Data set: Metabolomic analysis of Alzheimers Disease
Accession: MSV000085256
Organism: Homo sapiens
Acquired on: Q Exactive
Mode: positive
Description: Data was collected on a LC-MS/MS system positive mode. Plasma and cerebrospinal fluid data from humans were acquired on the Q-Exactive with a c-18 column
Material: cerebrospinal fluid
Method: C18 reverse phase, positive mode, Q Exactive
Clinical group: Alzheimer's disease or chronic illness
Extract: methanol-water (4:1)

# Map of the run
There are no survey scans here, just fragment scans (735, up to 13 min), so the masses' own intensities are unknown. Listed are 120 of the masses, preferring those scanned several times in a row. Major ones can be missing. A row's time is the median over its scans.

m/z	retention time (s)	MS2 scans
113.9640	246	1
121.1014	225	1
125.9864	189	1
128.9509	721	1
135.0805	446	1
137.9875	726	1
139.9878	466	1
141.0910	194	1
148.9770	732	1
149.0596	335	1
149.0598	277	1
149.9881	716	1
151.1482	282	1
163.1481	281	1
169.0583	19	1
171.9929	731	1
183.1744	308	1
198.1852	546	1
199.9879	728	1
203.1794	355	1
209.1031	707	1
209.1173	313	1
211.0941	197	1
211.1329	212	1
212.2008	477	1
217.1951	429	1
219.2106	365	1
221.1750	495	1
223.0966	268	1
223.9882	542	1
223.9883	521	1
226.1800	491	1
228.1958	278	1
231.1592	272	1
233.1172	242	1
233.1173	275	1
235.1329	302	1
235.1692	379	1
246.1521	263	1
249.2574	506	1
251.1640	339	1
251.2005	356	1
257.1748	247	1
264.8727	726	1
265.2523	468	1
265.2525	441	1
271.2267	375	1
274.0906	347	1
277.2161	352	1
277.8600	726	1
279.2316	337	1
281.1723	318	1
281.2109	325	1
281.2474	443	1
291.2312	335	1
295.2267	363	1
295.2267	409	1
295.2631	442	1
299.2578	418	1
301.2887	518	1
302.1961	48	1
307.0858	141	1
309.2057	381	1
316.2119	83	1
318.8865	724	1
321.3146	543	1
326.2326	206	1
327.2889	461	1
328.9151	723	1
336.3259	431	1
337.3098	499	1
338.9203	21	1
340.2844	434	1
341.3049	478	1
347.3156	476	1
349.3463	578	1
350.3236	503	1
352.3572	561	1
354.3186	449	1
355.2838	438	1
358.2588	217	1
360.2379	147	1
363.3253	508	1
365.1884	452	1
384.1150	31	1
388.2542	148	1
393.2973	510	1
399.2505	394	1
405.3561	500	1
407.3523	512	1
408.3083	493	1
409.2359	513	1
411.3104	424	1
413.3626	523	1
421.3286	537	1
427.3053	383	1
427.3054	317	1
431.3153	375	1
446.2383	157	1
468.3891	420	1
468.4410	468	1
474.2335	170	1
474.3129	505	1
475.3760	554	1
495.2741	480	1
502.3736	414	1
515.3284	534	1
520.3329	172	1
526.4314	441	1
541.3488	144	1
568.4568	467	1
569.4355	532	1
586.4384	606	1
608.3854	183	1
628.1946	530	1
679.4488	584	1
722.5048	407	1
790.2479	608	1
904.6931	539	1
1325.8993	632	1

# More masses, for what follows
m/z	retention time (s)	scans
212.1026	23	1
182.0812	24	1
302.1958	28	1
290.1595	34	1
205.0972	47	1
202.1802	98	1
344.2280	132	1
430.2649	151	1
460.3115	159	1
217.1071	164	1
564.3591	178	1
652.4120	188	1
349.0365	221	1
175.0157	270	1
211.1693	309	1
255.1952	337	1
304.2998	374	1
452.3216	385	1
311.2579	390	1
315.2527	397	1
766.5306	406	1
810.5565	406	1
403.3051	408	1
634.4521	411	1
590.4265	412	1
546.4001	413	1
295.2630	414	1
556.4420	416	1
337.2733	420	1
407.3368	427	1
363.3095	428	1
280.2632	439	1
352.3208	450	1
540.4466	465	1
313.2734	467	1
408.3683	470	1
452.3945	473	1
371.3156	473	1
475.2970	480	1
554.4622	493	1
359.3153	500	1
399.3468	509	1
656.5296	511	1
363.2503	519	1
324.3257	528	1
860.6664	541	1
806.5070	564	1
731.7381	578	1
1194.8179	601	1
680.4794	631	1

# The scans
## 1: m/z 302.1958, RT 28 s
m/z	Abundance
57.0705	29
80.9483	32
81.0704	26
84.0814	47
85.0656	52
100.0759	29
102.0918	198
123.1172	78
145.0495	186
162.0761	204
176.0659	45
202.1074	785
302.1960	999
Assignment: [M+H]+ of C15H27NO5, probably CC1(C)CC(O)CC(C)(C)N1CCOC(=O)CCC(=O)O. Estimated probability 0.72.
Peak assignments: 84.0814 = C5H10N+ tetrahydropyridinium (piperidine type) | 85.0656 = C5H9O+ | 102.0918 = C5H12NO+ | 123.1172 = C9H15+ | 145.0495 = C6H9O4+ (*CCOC(=O)CCC(=O)O) | 162.0761 = C6H12NO4+ | 202.1074 = C9H16NO4+ | 302.1960 = precursor
Candidates for C15H27NO5 [M+H]+, with the chance of each: CC1(C)CC(O)CC(C)(C)N1CCOC(=O)CCC(=O)O: 0.72 | none of these: 0.28

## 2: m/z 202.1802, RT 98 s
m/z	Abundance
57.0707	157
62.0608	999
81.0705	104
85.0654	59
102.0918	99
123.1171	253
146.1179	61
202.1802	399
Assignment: [M+H]+ of C11H23NO2, probably 4-Hydroxy-1-(2-hydroxyethyl)-2,2,6,6-tetramethylpiperidine, CC1(C)CC(O)CC(C)(C)N1CCO. Estimated probability 0.85.
Peak assignments: 57.0707 = C4H9+ | 62.0608 = C2H8NO+ | 81.0705 = C6H9+ | 85.0654 = C5H9O+ | 102.0918 = C5H12NO+ | 123.1171 = C9H15+ | 146.1179 = C7H16NO2+ (C4H8 lost) | 202.1802 = precursor
Candidates for C11H23NO2 [M+H]+, with the chance of each: 4-Hydroxy-1-(2-hydroxyethyl)-2,2,6,6-tetramethylpiperidine, CC1(C)CC(O)CC(C)(C)N1CCO: 0.85 | none of these: 0.15

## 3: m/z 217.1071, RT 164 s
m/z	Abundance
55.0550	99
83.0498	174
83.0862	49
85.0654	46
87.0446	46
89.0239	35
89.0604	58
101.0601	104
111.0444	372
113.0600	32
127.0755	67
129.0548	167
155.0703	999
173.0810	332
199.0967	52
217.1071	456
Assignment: [M+H]+ of C10H16O5; best candidate, uncertain: Lactone G (AA-DEG), O=C1CCCCC(=O)OCCOCCO1. Estimated probability 0.62.
Peak assignments: 55.0550 = C4H7+ | 83.0498 = C5H7O+ | 83.0862 = C6H11+ | 85.0654 = C5H9O+ | 87.0446 = C4H7O2+ | 89.0604 = C4H9O2+ | 101.0601 = C5H9O2+ | 111.0444 = C6H7O2+ | 127.0755 = C7H11O2+ (C3H6O3 lost) | 129.0548 = C6H9O3+ (C4H8O2 lost) | 155.0703 = C8H11O3+ (C2H6O2 lost) | 173.0810 = C8H13O4+ (C2H4O lost) | 199.0967 = C10H15O4+ (H2O lost) | 217.1071 = precursor
Candidates for C10H16O5 [M+H]+, with the chance of each: Lactone G (AA-DEG), O=C1CCCCC(=O)OCCOCCO1: 0.62 | none of these: 0.38

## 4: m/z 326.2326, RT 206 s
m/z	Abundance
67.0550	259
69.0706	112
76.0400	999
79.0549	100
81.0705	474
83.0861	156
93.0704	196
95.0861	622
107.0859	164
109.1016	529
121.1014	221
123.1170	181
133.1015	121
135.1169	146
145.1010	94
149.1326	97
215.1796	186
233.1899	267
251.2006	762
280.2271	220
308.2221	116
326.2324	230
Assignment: Tentatively the lipid FA 16:2;O amide of glycine (C18H31NO4, [M+H]+). Estimated probability 0.70.
Peak assignments: 67.0550 = C5H7+ | 69.0706 = C5H9+ | 76.0400 = C2H6NO2+ | 79.0549 = C6H7+ | 81.0705 = C6H9+ | 83.0861 = C6H11+ | 93.0704 = C7H9+ | 95.0861 = C7H11+ | 107.0859 = C8H11+ | 109.1016 = C8H13+ | 121.1014 = C9H13+ | 123.1170 = C9H15+ | 133.1015 = C10H13+ | 135.1169 = C10H15+ | 145.1010 = C11H13+ | 149.1326 = C11H17+ | 215.1796 = C16H23+ | 233.1899 = C16H25O+ (C2H7NO3 lost) | 251.2006 = C16H27O2+ (C2H5NO2 lost) | 308.2221 = C18H30NO3+ (H2O lost) | 326.2324 = precursor

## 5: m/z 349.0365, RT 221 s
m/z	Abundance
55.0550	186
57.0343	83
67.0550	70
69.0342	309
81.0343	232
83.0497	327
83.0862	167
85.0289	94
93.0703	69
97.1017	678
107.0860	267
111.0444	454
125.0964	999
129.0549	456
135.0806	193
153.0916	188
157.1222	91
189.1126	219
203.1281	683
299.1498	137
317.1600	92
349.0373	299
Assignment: [M+K]+ of C12H14N4O4S; best candidate, uncertain: Sulfadimethoxine, COc1cc(NS(=O)(=O)c2ccc(N)cc2)nc(OC)n1. Estimated probability 0.65. Likely class: Benzene and substituted derivatives. Another ion of the same compound would help confirm this.
Peak assignments: 55.0550 = C4H7+ | 57.0343 = C3H5O+ | 67.0550 = C5H7+ | 69.0342 = C4H5O+ | 81.0343 = C5H5O+ | 83.0497 = C5H7O+ | 83.0862 = C6H11+ | 85.0289 = C4H5O2+ | 93.0703 = C7H9+ | 107.0860 = C8H11+ | 111.0444 = C6H7O2+ | 125.0964 = C8H13O+ | 135.0806 = C9H11O+ | 153.0916 = C9H13O2+ | 349.0373 = precursor

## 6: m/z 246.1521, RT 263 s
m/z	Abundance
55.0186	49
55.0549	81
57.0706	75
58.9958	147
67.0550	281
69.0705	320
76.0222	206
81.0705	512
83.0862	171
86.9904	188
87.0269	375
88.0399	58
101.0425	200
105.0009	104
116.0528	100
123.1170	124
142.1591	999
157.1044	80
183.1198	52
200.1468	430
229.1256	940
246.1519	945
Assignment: [M+H]+ of C12H23NO2S, probably 2-octyl-1,3-thiazolidine-4-carboxylic acid, CCCCCCCCC1NC(C(=O)O)CS1. Estimated probability 0.70. Likely class: Carboxylic acids and derivatives.
Peak assignments: 55.0186 = C3H3O+ | 55.0549 = C4H7+ | 57.0706 = C4H9+ (*CCCC) | 58.9958 = C2H3S+ | 67.0550 = C5H7+ | 69.0705 = C5H9+ | 76.0222 = C2H6NS+ | 81.0705 = C6H9+ | 83.0862 = C6H11+ | 86.9904 = C3H3OS+ | 87.0269 = C4H7S+ | 88.0399 = C3H6NO2+ | 101.0425 = C5H9S+ | 105.0009 = C3H5O2S+ | 116.0528 = C5H10NS+ | 123.1170 = C9H15+ | 142.1591 = C9H20N+ | 157.1044 = C9H17S+ (C3H7NO2 lost) | 200.1468 = C11H22NS+ (CH2O2 lost) | 229.1256 = C12H21O2S+ (NH3 lost) | 246.1519 = precursor
Candidates for C12H23NO2S [M+H]+, with the chance of each: 2-octyl-1,3-thiazolidine-4-carboxylic acid, CCCCCCCCC1NC(C(=O)O)CS1: 0.70 | none of these: 0.30

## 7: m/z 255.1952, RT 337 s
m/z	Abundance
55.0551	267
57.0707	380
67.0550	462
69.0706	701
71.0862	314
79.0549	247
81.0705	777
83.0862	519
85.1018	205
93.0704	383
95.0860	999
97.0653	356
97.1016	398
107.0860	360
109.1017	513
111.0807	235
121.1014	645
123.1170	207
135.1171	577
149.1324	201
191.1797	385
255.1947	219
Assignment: [M+H-H2O]+ of C15H28O4; a weak lead is 14-methoxy-14-oxotetradecanoic acid, COC(=O)CCCCCCCCCCCCC(=O)O or something close to it. Estimated probability 0.51.
Peak assignments: 55.0551 = C4H7+ | 57.0707 = C4H9+ | 67.0550 = C5H7+ | 69.0706 = C5H9+ | 71.0862 = C5H11+ | 79.0549 = C6H7+ | 81.0705 = C6H9+ | 83.0862 = C6H11+ | 85.1018 = C6H13+ | 93.0704 = C7H9+ | 95.0860 = C7H11+ | 97.0653 = C6H9O+ | 97.1016 = C7H13+ | 107.0860 = C8H11+ | 109.1017 = C8H13+ | 111.0807 = C7H11O+ | 121.1014 = C9H13+ | 123.1170 = C9H15+ | 135.1171 = C10H15+ | 149.1324 = C11H17+ | 191.1797 = C14H23+ (CH2O2 + H2O lost) | 255.1947 = precursor
Candidates for C15H28O4 [M+H-H2O]+, with the chance of each: 14-methoxy-14-oxotetradecanoic acid, COC(=O)CCCCCCCCCCCCC(=O)O: 0.37 | none of these: 0.63

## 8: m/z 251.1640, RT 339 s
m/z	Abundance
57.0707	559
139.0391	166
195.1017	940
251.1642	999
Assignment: [M+H]+, C15H22O3, CC(C)(C)c1cc(C(=O)O)cc(C(C)(C)C)c1O, 3,5-Di-Tert-Butyl-4-Hydroxybenzoic Acid [level 2]. Class: Benzenoids > Benzene and substituted derivatives.
Peak assignments: 57.0707 = C4H9+ (*C(C)(C)C) | 139.0391 = C7H7O3+ | 195.1017 = C11H15O3+ (*c1cc(C(=O)O)cc(C(C)(C)C)c1O) | 251.1642 = precursor

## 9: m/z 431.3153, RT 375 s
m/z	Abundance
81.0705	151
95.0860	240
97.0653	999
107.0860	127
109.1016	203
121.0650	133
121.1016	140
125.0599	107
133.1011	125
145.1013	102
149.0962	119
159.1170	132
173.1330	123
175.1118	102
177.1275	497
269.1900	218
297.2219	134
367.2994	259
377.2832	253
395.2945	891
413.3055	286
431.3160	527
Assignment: Best structure, with high confidence: CC(CCCC(C)C1CCC2C3C(O)CC4=CC(=O)CCC4(C)C3CCC12C)C(=O)O (C27H42O4, [M+H]+). Estimated probability 0.95. Likely class: Steroids and steroid derivatives.
Peak assignments: 81.0705 = C6H9+ | 95.0860 = C7H11+ | 97.0653 = C6H9O+ | 107.0860 = C8H11+ | 109.1016 = C8H13+ | 121.0650 = C8H9O+ | 121.1016 = C9H13+ | 125.0599 = C7H9O2+ | 133.1011 = C10H13+ | 145.1013 = C11H13+ | 149.0962 = C10H13O+ | 159.1170 = C12H15+ | 173.1330 = C13H17+ | 175.1118 = C12H15O+ | 177.1275 = C12H17O+ | 269.1900 = C19H25O+ | 297.2219 = C21H29O+ | 395.2945 = C27H39O2+ (2 H2O lost) | 413.3055 = C27H41O3+ (H2O lost) | 431.3160 = precursor
Candidates for C27H42O4 [M+H]+, with the chance of each: CC(CCCC(C)C1CCC2C3C(O)CC4=CC(=O)CCC4(C)C3CCC12C)C(=O)O: 0.95 | none of these: 0.05

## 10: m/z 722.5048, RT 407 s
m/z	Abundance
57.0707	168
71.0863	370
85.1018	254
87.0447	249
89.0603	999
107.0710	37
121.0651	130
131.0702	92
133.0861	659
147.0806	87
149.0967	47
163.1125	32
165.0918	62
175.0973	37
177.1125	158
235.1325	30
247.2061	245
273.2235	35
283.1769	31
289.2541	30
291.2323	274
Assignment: [M+NH4]+ of C37H68O12; a weak lead is CCCCCCCCCc1ccc(OCCOCCOCCOCCOCCOCCOCCOCCOCCOCCOCCO)cc1 or something close to it. Estimated probability 0.53. Likely class: Phenol ethers.
Peak assignments: 57.0707 = C4H9+ | 71.0863 = C5H11+ | 85.1018 = C6H13+ | 87.0447 = C4H7O2+ | 89.0603 = C4H9O2+ | 121.0651 = C8H9O+ | 131.0702 = C6H11O3+ | 133.0861 = C6H13O3+ | 147.0806 = C10H11O+ | 149.0967 = C10H13O+ | 165.0918 = C10H13O2+ | 177.1125 = C8H17O4+ | 247.2061 = C17H27O+ | 291.2323 = C19H31O2+
Candidates for C37H68O12 [M+NH4]+, with the chance of each: CCCCCCCCCc1ccc(OCCOCCOCCOCCOCCOCCOCCOCCOCCOCCOCCO)cc1: 0.37 | CCCCCCC(C)(C)c1ccc(OCCOCCOCCOCCOCCOCCOCCOCCOCCOCCOCCO)cc1: 0.11 | CCC(C)CCC(CC)c1ccc(OCCOCCOCCOCCOCCOCCOCCOCCOCCOCCOCCO)cc1: 0.06 | none of these: 0.46

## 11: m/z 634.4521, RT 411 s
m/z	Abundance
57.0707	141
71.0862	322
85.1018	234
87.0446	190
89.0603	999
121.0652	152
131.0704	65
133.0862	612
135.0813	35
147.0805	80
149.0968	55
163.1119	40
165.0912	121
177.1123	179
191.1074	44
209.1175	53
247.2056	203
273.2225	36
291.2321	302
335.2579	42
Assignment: Level 2: Nonoxynol-9 | C33H60O10 | [M+NH4]+ | CCCCCCCCCc1ccc(OCCOCCOCCOCCOCCOCCOCCOCCOCCO)cc1.
Peak assignments: 57.0707 = C4H9+ (*CCCC) | 71.0862 = C5H11+ (*CCCCC) | 85.1018 = C6H13+ (*CCCCCC) | 87.0446 = C4H7O2+ | 89.0603 = C4H9O2+ (*CCOCCO) | 121.0652 = C8H9O+ | 131.0704 = C6H11O3+ | 133.0862 = C6H13O3+ (*CCOCCOCCO) | 135.0813 = C9H11O+ | 147.0805 = C10H11O+ | 149.0968 = C10H13O+ | 163.1119 = C11H15O+ | 165.0912 = C10H13O2+ | 177.1123 = C8H17O4+ (*CCOCCOCCOCCO) | 191.1074 = C12H15O2+ | 209.1175 = C12H17O3+ | 247.2056 = C17H27O+ (*CCOc1ccc(CCCCCCCCC)cc1) | 273.2225 = C19H29O+ | 291.2321 = C19H31O2+ (*CCOCCOc1ccc(CCCCCCCCC)cc1)

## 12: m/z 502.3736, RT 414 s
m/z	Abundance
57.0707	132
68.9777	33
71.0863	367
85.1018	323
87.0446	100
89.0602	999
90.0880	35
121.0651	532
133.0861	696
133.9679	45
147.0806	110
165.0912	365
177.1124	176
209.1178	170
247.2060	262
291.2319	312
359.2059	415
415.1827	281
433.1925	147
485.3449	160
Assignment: [M+NH4]+ of C27H48O7; a weak lead is CCCCCCCCCc1ccc(OCCOCCOCCOCCOCCOCCO)cc1 or something close to it. Estimated probability 0.52.
Peak assignments: 57.0707 = C4H9+ | 71.0863 = C5H11+ | 85.1018 = C6H13+ | 87.0446 = C4H7O2+ | 121.0651 = C8H9O+ | 147.0806 = C10H11O+ | 165.0912 = C10H13O2+ | 209.1178 = C12H17O3+ | 247.2060 = C17H27O+
Candidates for C27H48O7 [M+NH4]+, with the chance of each: CCCCCCCCCc1ccc(OCCOCCOCCOCCOCCOCCO)cc1: 0.41 | CCCCCCC(C)(C)c1ccc(OCCOCCOCCOCCOCCOCCO)cc1: 0.15 | CCCCCCCCCc1ccccc1OCCOCCOCCOCCOCCOCCO: 0.05 | none of these: 0.39

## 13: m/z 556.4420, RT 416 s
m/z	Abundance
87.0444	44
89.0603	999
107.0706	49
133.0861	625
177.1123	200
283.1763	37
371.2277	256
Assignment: [M+NH4]+ of C28H58O9; probably Octaethylene glycol monododecyl ether, CCCCCCCCCCCCOCCOCCOCCOCCOCCOCCOCCOCCO or a near isomer. Estimated probability 0.71. Likely class: Organooxygen compounds.
Peak assignments: 87.0444 = C4H7O2+ | 89.0603 = C4H9O2+ | 107.0706 = C4H11O3+ | 133.0861 = C6H13O3+ | 177.1123 = C8H17O4+ | 371.2277 = C16H35O9+

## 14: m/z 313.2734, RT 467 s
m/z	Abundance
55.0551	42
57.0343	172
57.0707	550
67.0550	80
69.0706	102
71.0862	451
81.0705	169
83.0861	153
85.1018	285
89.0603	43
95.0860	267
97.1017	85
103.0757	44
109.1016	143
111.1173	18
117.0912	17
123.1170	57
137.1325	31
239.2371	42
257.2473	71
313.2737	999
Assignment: Likely the lipid MG 16:0 (C19H38O4, [M+H-H2O]+). Estimated probability 0.84.
Peak assignments: 55.0551 = C4H7+ | 57.0343 = C3H5O+ | 57.0707 = C4H9+ | 67.0550 = C5H7+ | 69.0706 = C5H9+ | 71.0862 = C5H11+ | 81.0705 = C6H9+ | 83.0861 = C6H11+ | 85.1018 = C6H13+ | 95.0860 = C7H11+ | 97.1017 = C7H13+ | 103.0757 = C5H11O2+ | 109.1016 = C8H13+ | 123.1170 = C9H15+ | 137.1325 = C10H17+ | 239.2371 = C16H31O+ (C3H6O2 lost) | 313.2737 = precursor

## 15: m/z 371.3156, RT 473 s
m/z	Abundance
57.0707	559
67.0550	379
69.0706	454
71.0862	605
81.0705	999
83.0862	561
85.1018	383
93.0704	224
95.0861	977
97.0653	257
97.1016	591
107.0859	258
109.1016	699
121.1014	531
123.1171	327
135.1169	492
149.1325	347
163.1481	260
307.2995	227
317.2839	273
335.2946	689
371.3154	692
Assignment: [M+H]+ of C22H42O4; probably Docosanedioate, O=C(O)CCCCCCCCCCCCCCCCCCCCC(=O)O or a near isomer. Estimated probability 0.70. Likely class: Fatty Acyls.
Peak assignments: 57.0707 = C4H9+ | 67.0550 = C5H7+ | 69.0706 = C5H9+ | 71.0862 = C5H11+ | 81.0705 = C6H9+ | 83.0862 = C6H11+ | 85.1018 = C6H13+ | 93.0704 = C7H9+ | 95.0861 = C7H11+ | 97.0653 = C6H9O+ | 97.1016 = C7H13+ | 107.0859 = C8H11+ | 109.1016 = C8H13+ | 121.1014 = C9H13+ | 123.1171 = C9H15+ | 135.1169 = C10H15+ | 149.1325 = C11H17+ | 163.1481 = C12H19+ | 335.2946 = C22H39O2+ (2 H2O lost) | 371.3154 = precursor

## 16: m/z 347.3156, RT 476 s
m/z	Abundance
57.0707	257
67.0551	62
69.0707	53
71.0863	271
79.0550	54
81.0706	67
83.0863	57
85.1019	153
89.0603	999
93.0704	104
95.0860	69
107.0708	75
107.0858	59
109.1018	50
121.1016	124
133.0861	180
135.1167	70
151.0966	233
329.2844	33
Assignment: [M+H]+ of C20H42O4; a weak lead is 2-[2-(2-tetradecoxyethoxy)ethoxy]ethanol, CCCCCCCCCCCCCCOCCOCCOCCO or something close to it. Estimated probability 0.52.
Peak assignments: 57.0707 = C4H9+ | 67.0551 = C5H7+ | 69.0707 = C5H9+ | 71.0863 = C5H11+ | 79.0550 = C6H7+ | 81.0706 = C6H9+ | 83.0863 = C6H11+ | 85.1019 = C6H13+ | 93.0704 = C7H9+ | 95.0860 = C7H11+ | 107.0708 = C4H11O3+ | 107.0858 = C8H11+ | 109.1018 = C8H13+ | 121.1016 = C9H13+ | 135.1167 = C10H15+ | 151.0966 = C6H15O4+

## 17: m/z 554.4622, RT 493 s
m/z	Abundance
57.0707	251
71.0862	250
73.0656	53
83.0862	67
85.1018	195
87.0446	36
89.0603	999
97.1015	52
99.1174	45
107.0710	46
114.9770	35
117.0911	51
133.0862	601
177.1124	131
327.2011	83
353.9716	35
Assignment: [M+NH4]+ of C29H60O8; a weak lead is CCCCCCCCCCCCCCCOCCOCCOCCOCCOCCOCCOCCO or something close to it. Estimated probability 0.64. Likely class: Organooxygen compounds.
Peak assignments: 57.0707 = C4H9+ | 71.0862 = C5H11+ | 73.0656 = C4H9O+ | 83.0862 = C6H11+ | 85.1018 = C6H13+ | 97.1015 = C7H13+ | 99.1174 = C7H15+ | 107.0710 = C4H11O3+ | 117.0911 = C6H13O2+

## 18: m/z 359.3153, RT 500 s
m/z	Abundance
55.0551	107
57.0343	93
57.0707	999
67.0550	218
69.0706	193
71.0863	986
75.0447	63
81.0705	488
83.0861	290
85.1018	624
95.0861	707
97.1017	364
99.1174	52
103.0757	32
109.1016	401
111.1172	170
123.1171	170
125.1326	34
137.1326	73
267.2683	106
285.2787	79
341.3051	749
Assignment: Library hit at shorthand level: MG 18:0 | C21H42O4 | [M+H]+. Belongs to monoacylglycerol.
Peak assignments: 55.0551 = C4H7+ | 57.0343 = C3H5O+ | 57.0707 = C4H9+ | 67.0550 = C5H7+ | 69.0706 = C5H9+ | 71.0863 = C5H11+ | 75.0447 = C3H7O2+ | 81.0705 = C6H9+ | 83.0861 = C6H11+ | 85.1018 = C6H13+ | 95.0861 = C7H11+ | 97.1017 = C7H13+ | 99.1174 = C7H15+ | 103.0757 = C5H11O2+ | 109.1016 = C8H13+ | 111.1172 = C8H15+ | 123.1171 = C9H15+ | 125.1326 = C9H17+ | 137.1326 = C10H17+ | 267.2683 = C18H35O+ (C3H8O3 lost) | 341.3051 = C21H41O3+ (H2O lost)

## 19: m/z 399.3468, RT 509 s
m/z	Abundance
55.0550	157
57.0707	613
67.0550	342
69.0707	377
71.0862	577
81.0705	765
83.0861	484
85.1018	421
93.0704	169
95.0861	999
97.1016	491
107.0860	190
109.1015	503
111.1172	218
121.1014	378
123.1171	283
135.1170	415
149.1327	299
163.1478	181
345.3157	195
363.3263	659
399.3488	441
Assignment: [M+H]+ of C24H46O4; a weak lead is Tetracosanedioic acid, O=C(O)CCCCCCCCCCCCCCCCCCCCCCC(=O)O or something close to it. Estimated probability 0.50. Likely class: Fatty Acyls.
Peak assignments: 55.0550 = C4H7+ | 57.0707 = C4H9+ | 67.0550 = C5H7+ | 69.0707 = C5H9+ | 71.0862 = C5H11+ | 81.0705 = C6H9+ | 83.0861 = C6H11+ | 85.1018 = C6H13+ | 93.0704 = C7H9+ | 95.0861 = C7H11+ | 97.1016 = C7H13+ | 107.0860 = C8H11+ | 109.1015 = C8H13+ | 111.1172 = C8H15+ | 121.1014 = C9H13+ | 123.1171 = C9H15+ | 135.1170 = C10H15+ | 149.1327 = C11H17+ | 163.1478 = C12H19+ | 345.3157 = C24H41O+ (3 H2O lost) | 363.3263 = C24H43O2+ (2 H2O lost) | 399.3488 = precursor

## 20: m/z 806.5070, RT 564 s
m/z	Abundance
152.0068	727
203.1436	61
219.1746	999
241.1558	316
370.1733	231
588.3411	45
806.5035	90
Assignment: [M+Na]+ of C48H69N3O6; best candidate, uncertain: Irganox 3114, CC(C)(C)c1cc(Cn2c(=O)n(Cc3cc(C(C)(C)C)c(O)c(C(C)(C)C)c3)c(=O)n(Cc3cc(C(C)(C)C)c(O)c(C(C)(C)C)c3)c2=O)cc(C(C)(C)C)c1O. Estimated probability 0.68. Likely class: Benzene and substituted derivatives.
Peak assignments: 152.0068 = C3H3N3NaO3+ | 203.1436 = C14H19O+ | 219.1746 = C15H23O+ | 241.1558 = C12H21N2O3+ | 370.1733 = C29H22+• | 588.3411 = C33H47N3NaO5+ | 806.5035 = precursor
Candidates for C48H69N3O6 [M+Na]+, with the chance of each: Irganox 3114, CC(C)(C)c1cc(Cn2c(=O)n(Cc3cc(C(C)(C)C)c(O)c(C(C)(C)C)c3)c(=O)n(Cc3cc(C(C)(C)C)c(O)c(C(C)(C)C)c3)c2=O)cc(C(C)(C)C)c1O: 0.68 | none of these: 0.32

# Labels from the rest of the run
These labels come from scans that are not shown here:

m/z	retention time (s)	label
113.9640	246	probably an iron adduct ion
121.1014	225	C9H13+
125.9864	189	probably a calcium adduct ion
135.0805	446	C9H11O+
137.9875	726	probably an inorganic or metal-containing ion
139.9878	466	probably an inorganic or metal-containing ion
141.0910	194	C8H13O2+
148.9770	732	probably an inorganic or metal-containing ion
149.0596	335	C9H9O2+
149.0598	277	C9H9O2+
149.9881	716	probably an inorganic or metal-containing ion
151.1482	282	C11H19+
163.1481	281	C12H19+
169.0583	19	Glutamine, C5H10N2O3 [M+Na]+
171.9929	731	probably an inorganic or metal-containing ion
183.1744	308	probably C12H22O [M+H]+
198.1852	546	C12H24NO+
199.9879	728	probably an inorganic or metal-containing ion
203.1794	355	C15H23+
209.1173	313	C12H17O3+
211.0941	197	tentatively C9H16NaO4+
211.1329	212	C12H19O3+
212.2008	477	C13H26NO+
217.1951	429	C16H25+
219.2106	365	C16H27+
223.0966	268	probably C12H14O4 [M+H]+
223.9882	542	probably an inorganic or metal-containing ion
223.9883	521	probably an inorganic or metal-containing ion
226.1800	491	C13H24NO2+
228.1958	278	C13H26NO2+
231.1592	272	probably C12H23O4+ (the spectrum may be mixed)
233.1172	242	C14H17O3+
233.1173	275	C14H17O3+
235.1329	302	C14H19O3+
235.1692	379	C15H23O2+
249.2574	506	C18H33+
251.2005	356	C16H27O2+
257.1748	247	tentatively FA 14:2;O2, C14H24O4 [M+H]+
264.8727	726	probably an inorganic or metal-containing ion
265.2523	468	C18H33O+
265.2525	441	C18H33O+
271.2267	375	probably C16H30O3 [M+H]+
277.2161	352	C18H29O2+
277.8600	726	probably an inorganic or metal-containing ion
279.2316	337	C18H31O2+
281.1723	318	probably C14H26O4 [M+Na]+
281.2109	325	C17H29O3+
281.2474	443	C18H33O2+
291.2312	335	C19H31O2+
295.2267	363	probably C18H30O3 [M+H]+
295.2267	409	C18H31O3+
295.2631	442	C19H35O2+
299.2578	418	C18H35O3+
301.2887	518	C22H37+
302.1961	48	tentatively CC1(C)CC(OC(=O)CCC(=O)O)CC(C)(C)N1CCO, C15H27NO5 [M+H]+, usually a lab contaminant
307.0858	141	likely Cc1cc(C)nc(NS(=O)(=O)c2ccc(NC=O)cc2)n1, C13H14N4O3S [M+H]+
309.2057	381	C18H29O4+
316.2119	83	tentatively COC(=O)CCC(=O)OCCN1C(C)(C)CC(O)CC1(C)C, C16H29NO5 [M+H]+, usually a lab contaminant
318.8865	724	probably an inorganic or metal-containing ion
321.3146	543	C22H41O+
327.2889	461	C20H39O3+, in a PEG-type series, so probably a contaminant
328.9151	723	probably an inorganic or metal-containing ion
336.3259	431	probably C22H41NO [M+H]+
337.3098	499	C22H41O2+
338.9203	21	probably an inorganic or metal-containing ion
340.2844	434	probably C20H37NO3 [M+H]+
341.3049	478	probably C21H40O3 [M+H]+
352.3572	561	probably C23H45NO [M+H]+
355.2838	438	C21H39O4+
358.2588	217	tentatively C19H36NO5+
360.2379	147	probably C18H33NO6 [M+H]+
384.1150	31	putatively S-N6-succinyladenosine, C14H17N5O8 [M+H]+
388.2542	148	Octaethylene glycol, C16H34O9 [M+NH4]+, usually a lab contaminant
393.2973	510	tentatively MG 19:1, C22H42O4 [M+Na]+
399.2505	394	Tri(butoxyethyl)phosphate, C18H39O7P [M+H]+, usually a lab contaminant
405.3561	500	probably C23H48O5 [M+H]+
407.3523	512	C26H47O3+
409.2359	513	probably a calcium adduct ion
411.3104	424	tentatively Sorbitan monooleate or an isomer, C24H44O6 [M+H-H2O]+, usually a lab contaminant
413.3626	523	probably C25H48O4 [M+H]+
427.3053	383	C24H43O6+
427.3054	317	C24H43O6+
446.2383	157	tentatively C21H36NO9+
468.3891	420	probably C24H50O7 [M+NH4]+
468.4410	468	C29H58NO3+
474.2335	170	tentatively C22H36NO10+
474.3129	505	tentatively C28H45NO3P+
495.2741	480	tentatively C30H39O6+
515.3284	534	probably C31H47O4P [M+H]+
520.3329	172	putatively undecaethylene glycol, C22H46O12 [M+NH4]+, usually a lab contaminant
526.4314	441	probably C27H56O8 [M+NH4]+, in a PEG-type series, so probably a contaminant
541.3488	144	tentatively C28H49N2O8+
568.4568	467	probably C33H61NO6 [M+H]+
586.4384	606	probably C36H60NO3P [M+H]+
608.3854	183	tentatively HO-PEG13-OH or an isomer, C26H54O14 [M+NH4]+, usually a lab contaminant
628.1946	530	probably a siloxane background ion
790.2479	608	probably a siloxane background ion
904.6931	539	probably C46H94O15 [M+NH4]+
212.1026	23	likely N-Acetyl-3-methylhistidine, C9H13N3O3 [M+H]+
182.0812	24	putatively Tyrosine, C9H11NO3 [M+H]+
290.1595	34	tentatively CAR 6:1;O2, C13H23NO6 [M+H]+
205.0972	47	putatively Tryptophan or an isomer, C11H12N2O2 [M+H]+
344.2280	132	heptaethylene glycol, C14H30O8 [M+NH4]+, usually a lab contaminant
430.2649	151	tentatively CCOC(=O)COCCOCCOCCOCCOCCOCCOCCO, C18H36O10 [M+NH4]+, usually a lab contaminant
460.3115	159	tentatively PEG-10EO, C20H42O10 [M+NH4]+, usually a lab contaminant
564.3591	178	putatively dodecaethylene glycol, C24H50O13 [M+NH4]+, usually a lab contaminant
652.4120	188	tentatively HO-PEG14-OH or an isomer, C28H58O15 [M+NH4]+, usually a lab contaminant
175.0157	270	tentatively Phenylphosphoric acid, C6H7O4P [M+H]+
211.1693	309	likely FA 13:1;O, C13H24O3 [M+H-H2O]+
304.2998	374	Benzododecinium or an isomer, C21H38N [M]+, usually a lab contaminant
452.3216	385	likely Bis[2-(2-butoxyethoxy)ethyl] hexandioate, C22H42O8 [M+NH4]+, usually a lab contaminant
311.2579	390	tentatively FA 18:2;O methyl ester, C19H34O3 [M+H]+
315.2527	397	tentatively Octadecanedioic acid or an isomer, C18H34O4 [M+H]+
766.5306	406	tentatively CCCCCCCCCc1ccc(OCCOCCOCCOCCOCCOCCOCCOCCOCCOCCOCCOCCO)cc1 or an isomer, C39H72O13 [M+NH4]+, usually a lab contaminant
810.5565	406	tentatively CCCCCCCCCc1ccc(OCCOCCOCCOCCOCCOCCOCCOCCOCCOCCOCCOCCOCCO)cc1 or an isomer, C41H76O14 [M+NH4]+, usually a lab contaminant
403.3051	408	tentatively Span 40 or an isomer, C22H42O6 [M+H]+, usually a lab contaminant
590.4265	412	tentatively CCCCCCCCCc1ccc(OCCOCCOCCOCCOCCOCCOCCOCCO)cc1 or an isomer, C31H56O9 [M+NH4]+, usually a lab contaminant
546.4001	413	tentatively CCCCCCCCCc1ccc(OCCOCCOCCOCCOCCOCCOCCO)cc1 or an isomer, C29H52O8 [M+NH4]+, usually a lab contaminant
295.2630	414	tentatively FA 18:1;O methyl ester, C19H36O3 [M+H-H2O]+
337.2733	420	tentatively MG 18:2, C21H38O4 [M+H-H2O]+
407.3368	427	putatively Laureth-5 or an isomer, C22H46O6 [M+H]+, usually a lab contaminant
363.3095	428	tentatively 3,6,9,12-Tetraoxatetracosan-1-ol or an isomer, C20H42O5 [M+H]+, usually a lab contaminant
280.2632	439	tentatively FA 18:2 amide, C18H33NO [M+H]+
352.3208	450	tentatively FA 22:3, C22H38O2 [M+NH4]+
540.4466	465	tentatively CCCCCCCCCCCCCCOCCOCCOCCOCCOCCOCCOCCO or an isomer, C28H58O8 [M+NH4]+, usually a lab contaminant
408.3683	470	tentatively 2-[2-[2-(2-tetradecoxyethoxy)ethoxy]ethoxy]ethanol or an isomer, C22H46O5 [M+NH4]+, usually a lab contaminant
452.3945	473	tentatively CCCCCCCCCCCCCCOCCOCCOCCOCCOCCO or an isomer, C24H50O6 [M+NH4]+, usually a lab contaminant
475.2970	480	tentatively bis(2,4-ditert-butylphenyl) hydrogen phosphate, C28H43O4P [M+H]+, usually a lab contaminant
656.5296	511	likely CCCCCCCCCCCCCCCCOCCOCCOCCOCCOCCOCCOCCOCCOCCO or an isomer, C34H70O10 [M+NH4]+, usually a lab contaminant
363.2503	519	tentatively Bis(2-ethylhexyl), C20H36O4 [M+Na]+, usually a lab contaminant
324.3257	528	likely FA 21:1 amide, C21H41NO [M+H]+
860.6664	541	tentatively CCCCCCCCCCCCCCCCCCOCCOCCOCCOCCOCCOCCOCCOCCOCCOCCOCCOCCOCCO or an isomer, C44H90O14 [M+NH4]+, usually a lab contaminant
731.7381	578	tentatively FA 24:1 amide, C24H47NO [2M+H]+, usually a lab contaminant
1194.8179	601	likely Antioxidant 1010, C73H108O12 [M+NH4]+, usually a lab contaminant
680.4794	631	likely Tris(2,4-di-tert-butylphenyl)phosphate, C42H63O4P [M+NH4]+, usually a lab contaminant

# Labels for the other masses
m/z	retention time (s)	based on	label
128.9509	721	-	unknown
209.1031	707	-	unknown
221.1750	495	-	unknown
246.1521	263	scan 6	likely 2-octyl-1,3-thiazolidine-4-carboxylic acid, C12H23NO2S [M+H]+
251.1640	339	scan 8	putatively 3,5-Di-Tert-Butyl-4-Hydroxybenzoic Acid, C15H22O3 [M+H]+, usually a lab contaminant
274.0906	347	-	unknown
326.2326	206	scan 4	tentatively FA 16:2;O amide of glycine, C18H31NO4 [M+H]+
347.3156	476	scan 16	tentatively 2-[2-(2-tetradecoxyethoxy)ethoxy]ethanol or an isomer, C20H42O4 [M+H]+, usually a lab contaminant
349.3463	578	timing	probably [M+H-NH3]+ of the molecule that gives 731.7381 (tentatively FA 24:1 amide), usually a lab contaminant
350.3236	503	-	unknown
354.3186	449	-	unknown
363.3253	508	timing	probably [M+H-2H2O]+ of the molecule that gives 399.3468 (tentatively Tetracosanedioic acid or an isomer)
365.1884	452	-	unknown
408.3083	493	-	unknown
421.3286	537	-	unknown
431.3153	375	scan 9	CC(CCCC(C)C1CCC2C3C(O)CC4=CC(=O)CCC4(C)C3CCC12C)C(=O)O, C27H42O4 [M+H]+
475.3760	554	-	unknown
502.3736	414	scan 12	tentatively CCCCCCCCCc1ccc(OCCOCCOCCOCCOCCOCCO)cc1 or an isomer, C27H48O7 [M+NH4]+, usually a lab contaminant
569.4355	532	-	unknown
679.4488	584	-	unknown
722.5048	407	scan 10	tentatively CCCCCCCCCc1ccc(OCCOCCOCCOCCOCCOCCOCCOCCOCCOCCOCCO)cc1 or an isomer, C37H68O12 [M+NH4]+, usually a lab contaminant
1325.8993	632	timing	probably [2M+H]+ of the molecule that gives 680.4794 (likely Tris(2,4-di-tert-butylphenyl)phosphate), usually a lab contaminant
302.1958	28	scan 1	likely CC1(C)CC(O)CC(C)(C)N1CCOC(=O)CCC(=O)O, C15H27NO5 [M+H]+, usually a lab contaminant
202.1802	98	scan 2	likely 4-Hydroxy-1-(2-hydroxyethyl)-2,2,6,6-tetramethylpiperidine, C11H23NO2 [M+H]+, usually a lab contaminant
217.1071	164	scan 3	tentatively Lactone G (AA-DEG), C10H16O5 [M+H]+, usually a lab contaminant
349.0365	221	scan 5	tentatively Sulfadimethoxine, C12H14N4O4S [M+K]+, often an added standard
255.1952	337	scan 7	tentatively 14-methoxy-14-oxotetradecanoic acid or an isomer, C15H28O4 [M+H-H2O]+
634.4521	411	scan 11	putatively Nonoxynol-9, C33H60O10 [M+NH4]+, usually a lab contaminant
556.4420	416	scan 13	likely Octaethylene glycol monododecyl ether or an isomer, C28H58O9 [M+NH4]+, usually a lab contaminant
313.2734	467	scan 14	likely MG 16:0, C19H38O4 [M+H-H2O]+
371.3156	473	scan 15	likely Docosanedioate or an isomer, C22H42O4 [M+H]+, though it lies in a PEG-type series
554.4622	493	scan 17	tentatively CCCCCCCCCCCCCCCOCCOCCOCCOCCOCCOCCOCCO or an isomer, C29H60O8 [M+NH4]+, usually a lab contaminant
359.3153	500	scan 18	putatively MG 18:0, C21H42O4 [M+H]+
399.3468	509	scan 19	tentatively Tetracosanedioic acid or an isomer, C24H46O4 [M+H]+
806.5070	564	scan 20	tentatively Irganox 3114, C48H69N3O6 [M+Na]+, usually a lab contaminant

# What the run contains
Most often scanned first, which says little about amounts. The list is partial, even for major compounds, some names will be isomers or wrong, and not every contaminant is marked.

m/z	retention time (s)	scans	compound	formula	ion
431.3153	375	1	CC(CCCC(C)C1CCC2C3C(O)CC4=CC(=O)CCC4(C)C3CCC12C)C(=O)O	C27H42O4	[M+H]+
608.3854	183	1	tentatively HO-PEG13-OH or an isomer, usually a lab contaminant	C26H54O14	[M+NH4]+
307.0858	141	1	likely Cc1cc(C)nc(NS(=O)(=O)c2ccc(NC=O)cc2)n1	C13H14N4O3S	[M+H]+
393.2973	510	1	tentatively MG 19:1	C22H42O4	[M+Na]+
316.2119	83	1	tentatively COC(=O)CCC(=O)OCCN1C(C)(C)CC(O)CC1(C)C, usually a lab contaminant	C16H29NO5	[M+H]+
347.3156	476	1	tentatively 2-[2-(2-tetradecoxyethoxy)ethoxy]ethanol or an isomer, usually a lab contaminant	C20H42O4	[M+H]+
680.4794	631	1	likely Tris(2,4-di-tert-butylphenyl)phosphate, usually a lab contaminant	C42H63O4P	[M+NH4]+
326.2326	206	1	tentatively FA 16:2;O amide of glycine	C18H31NO4	[M+H]+
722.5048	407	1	tentatively CCCCCCCCCc1ccc(OCCOCCOCCOCCOCCOCCOCCOCCOCCOCCOCCO)cc1 or an isomer, usually a lab contaminant	C37H68O12	[M+NH4]+
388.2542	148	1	Octaethylene glycol, usually a lab contaminant	C16H34O9	[M+NH4]+
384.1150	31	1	putatively S-N6-succinyladenosine	C14H17N5O8	[M+H]+
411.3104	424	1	tentatively Sorbitan monooleate or an isomer, usually a lab contaminant	C24H44O6	[M+H-H2O]+
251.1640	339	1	putatively 3,5-Di-Tert-Butyl-4-Hydroxybenzoic Acid, usually a lab contaminant	C15H22O3	[M+H]+
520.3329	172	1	putatively undecaethylene glycol, usually a lab contaminant	C22H46O12	[M+NH4]+
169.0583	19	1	Glutamine	C5H10N2O3	[M+Na]+
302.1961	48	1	tentatively CC1(C)CC(OC(=O)CCC(=O)O)CC(C)(C)N1CCO, usually a lab contaminant	C15H27NO5	[M+H]+
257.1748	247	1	tentatively FA 14:2;O2	C14H24O4	[M+H]+
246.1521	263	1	likely 2-octyl-1,3-thiazolidine-4-carboxylic acid	C12H23NO2S	[M+H]+
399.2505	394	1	Tri(butoxyethyl)phosphate, usually a lab contaminant	C18H39O7P	[M+H]+
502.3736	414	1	tentatively CCCCCCCCCc1ccc(OCCOCCOCCOCCOCCOCCO)cc1 or an isomer, usually a lab contaminant	C27H48O7	[M+NH4]+
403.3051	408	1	tentatively Span 40 or an isomer, usually a lab contaminant	C22H42O6	[M+H]+
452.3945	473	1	tentatively CCCCCCCCCCCCCCOCCOCCOCCOCCOCCO or an isomer, usually a lab contaminant	C24H50O6	[M+NH4]+
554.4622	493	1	tentatively CCCCCCCCCCCCCCCOCCOCCOCCOCCOCCOCCOCCO or an isomer, usually a lab contaminant	C29H60O8	[M+NH4]+
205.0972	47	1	putatively Tryptophan or an isomer	C11H12N2O2	[M+H]+
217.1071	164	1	tentatively Lactone G (AA-DEG), usually a lab contaminant	C10H16O5	[M+H]+
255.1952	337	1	tentatively 14-methoxy-14-oxotetradecanoic acid or an isomer	C15H28O4	[M+H-H2O]+
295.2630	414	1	tentatively FA 18:1;O methyl ester	C19H36O3	[M+H-H2O]+
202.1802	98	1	likely 4-Hydroxy-1-(2-hydroxyethyl)-2,2,6,6-tetramethylpiperidine, usually a lab contaminant	C11H23NO2	[M+H]+
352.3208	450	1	tentatively FA 22:3	C22H38O2	[M+NH4]+
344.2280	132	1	heptaethylene glycol, usually a lab contaminant	C14H30O8	[M+NH4]+
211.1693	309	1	likely FA 13:1;O	C13H24O3	[M+H-H2O]+
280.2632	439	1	tentatively FA 18:2 amide	C18H33NO	[M+H]+
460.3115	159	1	tentatively PEG-10EO, usually a lab contaminant	C20H42O10	[M+NH4]+
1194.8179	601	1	likely Antioxidant 1010, usually a lab contaminant	C73H108O12	[M+NH4]+
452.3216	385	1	likely Bis[2-(2-butoxyethoxy)ethyl] hexandioate, usually a lab contaminant	C22H42O8	[M+NH4]+
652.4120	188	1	tentatively HO-PEG14-OH or an isomer, usually a lab contaminant	C28H58O15	[M+NH4]+
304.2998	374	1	Benzododecinium or an isomer, usually a lab contaminant	C21H38N	[M]+
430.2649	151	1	tentatively CCOC(=O)COCCOCCOCCOCCOCCOCCOCCO, usually a lab contaminant	C18H36O10	[M+NH4]+
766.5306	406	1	tentatively CCCCCCCCCc1ccc(OCCOCCOCCOCCOCCOCCOCCOCCOCCOCCOCCOCCO)cc1 or an isomer, usually a lab contaminant	C39H72O13	[M+NH4]+
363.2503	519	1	tentatively Bis(2-ethylhexyl), usually a lab contaminant	C20H36O4	[M+Na]+
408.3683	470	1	tentatively 2-[2-[2-(2-tetradecoxyethoxy)ethoxy]ethoxy]ethanol or an isomer, usually a lab contaminant	C22H46O5	[M+NH4]+
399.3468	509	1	tentatively Tetracosanedioic acid or an isomer	C24H46O4	[M+H]+
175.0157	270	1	tentatively Phenylphosphoric acid	C6H7O4P	[M+H]+
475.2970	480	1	tentatively bis(2,4-ditert-butylphenyl) hydrogen phosphate, usually a lab contaminant	C28H43O4P	[M+H]+
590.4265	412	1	tentatively CCCCCCCCCc1ccc(OCCOCCOCCOCCOCCOCCOCCOCCO)cc1 or an isomer, usually a lab contaminant	C31H56O9	[M+NH4]+
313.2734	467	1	likely MG 16:0	C19H38O4	[M+H-H2O]+
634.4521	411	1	putatively Nonoxynol-9, usually a lab contaminant	C33H60O10	[M+NH4]+
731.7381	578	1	tentatively FA 24:1 amide, usually a lab contaminant	C24H47NO	[2M+H]+
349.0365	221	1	tentatively Sulfadimethoxine, often an added standard	C12H14N4O4S	[M+K]+
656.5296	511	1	likely CCCCCCCCCCCCCCCCOCCOCCOCCOCCOCCOCCOCCOCCOCCO or an isomer, usually a lab contaminant	C34H70O10	[M+NH4]+
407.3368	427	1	putatively Laureth-5 or an isomer, usually a lab contaminant	C22H46O6	[M+H]+
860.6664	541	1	tentatively CCCCCCCCCCCCCCCCCCOCCOCCOCCOCCOCCOCCOCCOCCOCCOCCOCCOCCOCCO or an isomer, usually a lab contaminant	C44H90O14	[M+NH4]+
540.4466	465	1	tentatively CCCCCCCCCCCCCCOCCOCCOCCOCCOCCOCCOCCO or an isomer, usually a lab contaminant	C28H58O8	[M+NH4]+
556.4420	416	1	likely Octaethylene glycol monododecyl ether or an isomer, usually a lab contaminant	C28H58O9	[M+NH4]+
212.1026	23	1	likely N-Acetyl-3-methylhistidine	C9H13N3O3	[M+H]+
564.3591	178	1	putatively dodecaethylene glycol, usually a lab contaminant	C24H50O13	[M+NH4]+
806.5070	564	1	tentatively Irganox 3114, usually a lab contaminant	C48H69N3O6	[M+Na]+
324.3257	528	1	likely FA 21:1 amide	C21H41NO	[M+H]+
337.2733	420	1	tentatively MG 18:2	C21H38O4	[M+H-H2O]+
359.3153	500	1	putatively MG 18:0	C21H42O4	[M+H]+
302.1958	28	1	likely CC1(C)CC(O)CC(C)(C)N1CCOC(=O)CCC(=O)O, usually a lab contaminant	C15H27NO5	[M+H]+
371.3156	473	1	likely Docosanedioate or an isomer	C22H42O4	[M+H]+
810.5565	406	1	tentatively CCCCCCCCCc1ccc(OCCOCCOCCOCCOCCOCCOCCOCCOCCOCCOCCOCCOCCO)cc1 or an isomer, usually a lab contaminant	C41H76O14	[M+NH4]+
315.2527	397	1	tentatively Octadecanedioic acid or an isomer	C18H34O4	[M+H]+
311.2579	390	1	tentatively FA 18:2;O methyl ester	C19H34O3	[M+H]+
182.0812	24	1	putatively Tyrosine	C9H11NO3	[M+H]+
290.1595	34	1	tentatively CAR 6:1;O2	C13H23NO6	[M+H]+
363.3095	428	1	tentatively 3,6,9,12-Tetraoxatetracosan-1-ol or an isomer, usually a lab contaminant	C20H42O5	[M+H]+
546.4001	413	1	tentatively CCCCCCCCCc1ccc(OCCOCCOCCOCCOCCOCCOCCO)cc1 or an isomer, usually a lab contaminant	C29H52O8	[M+NH4]+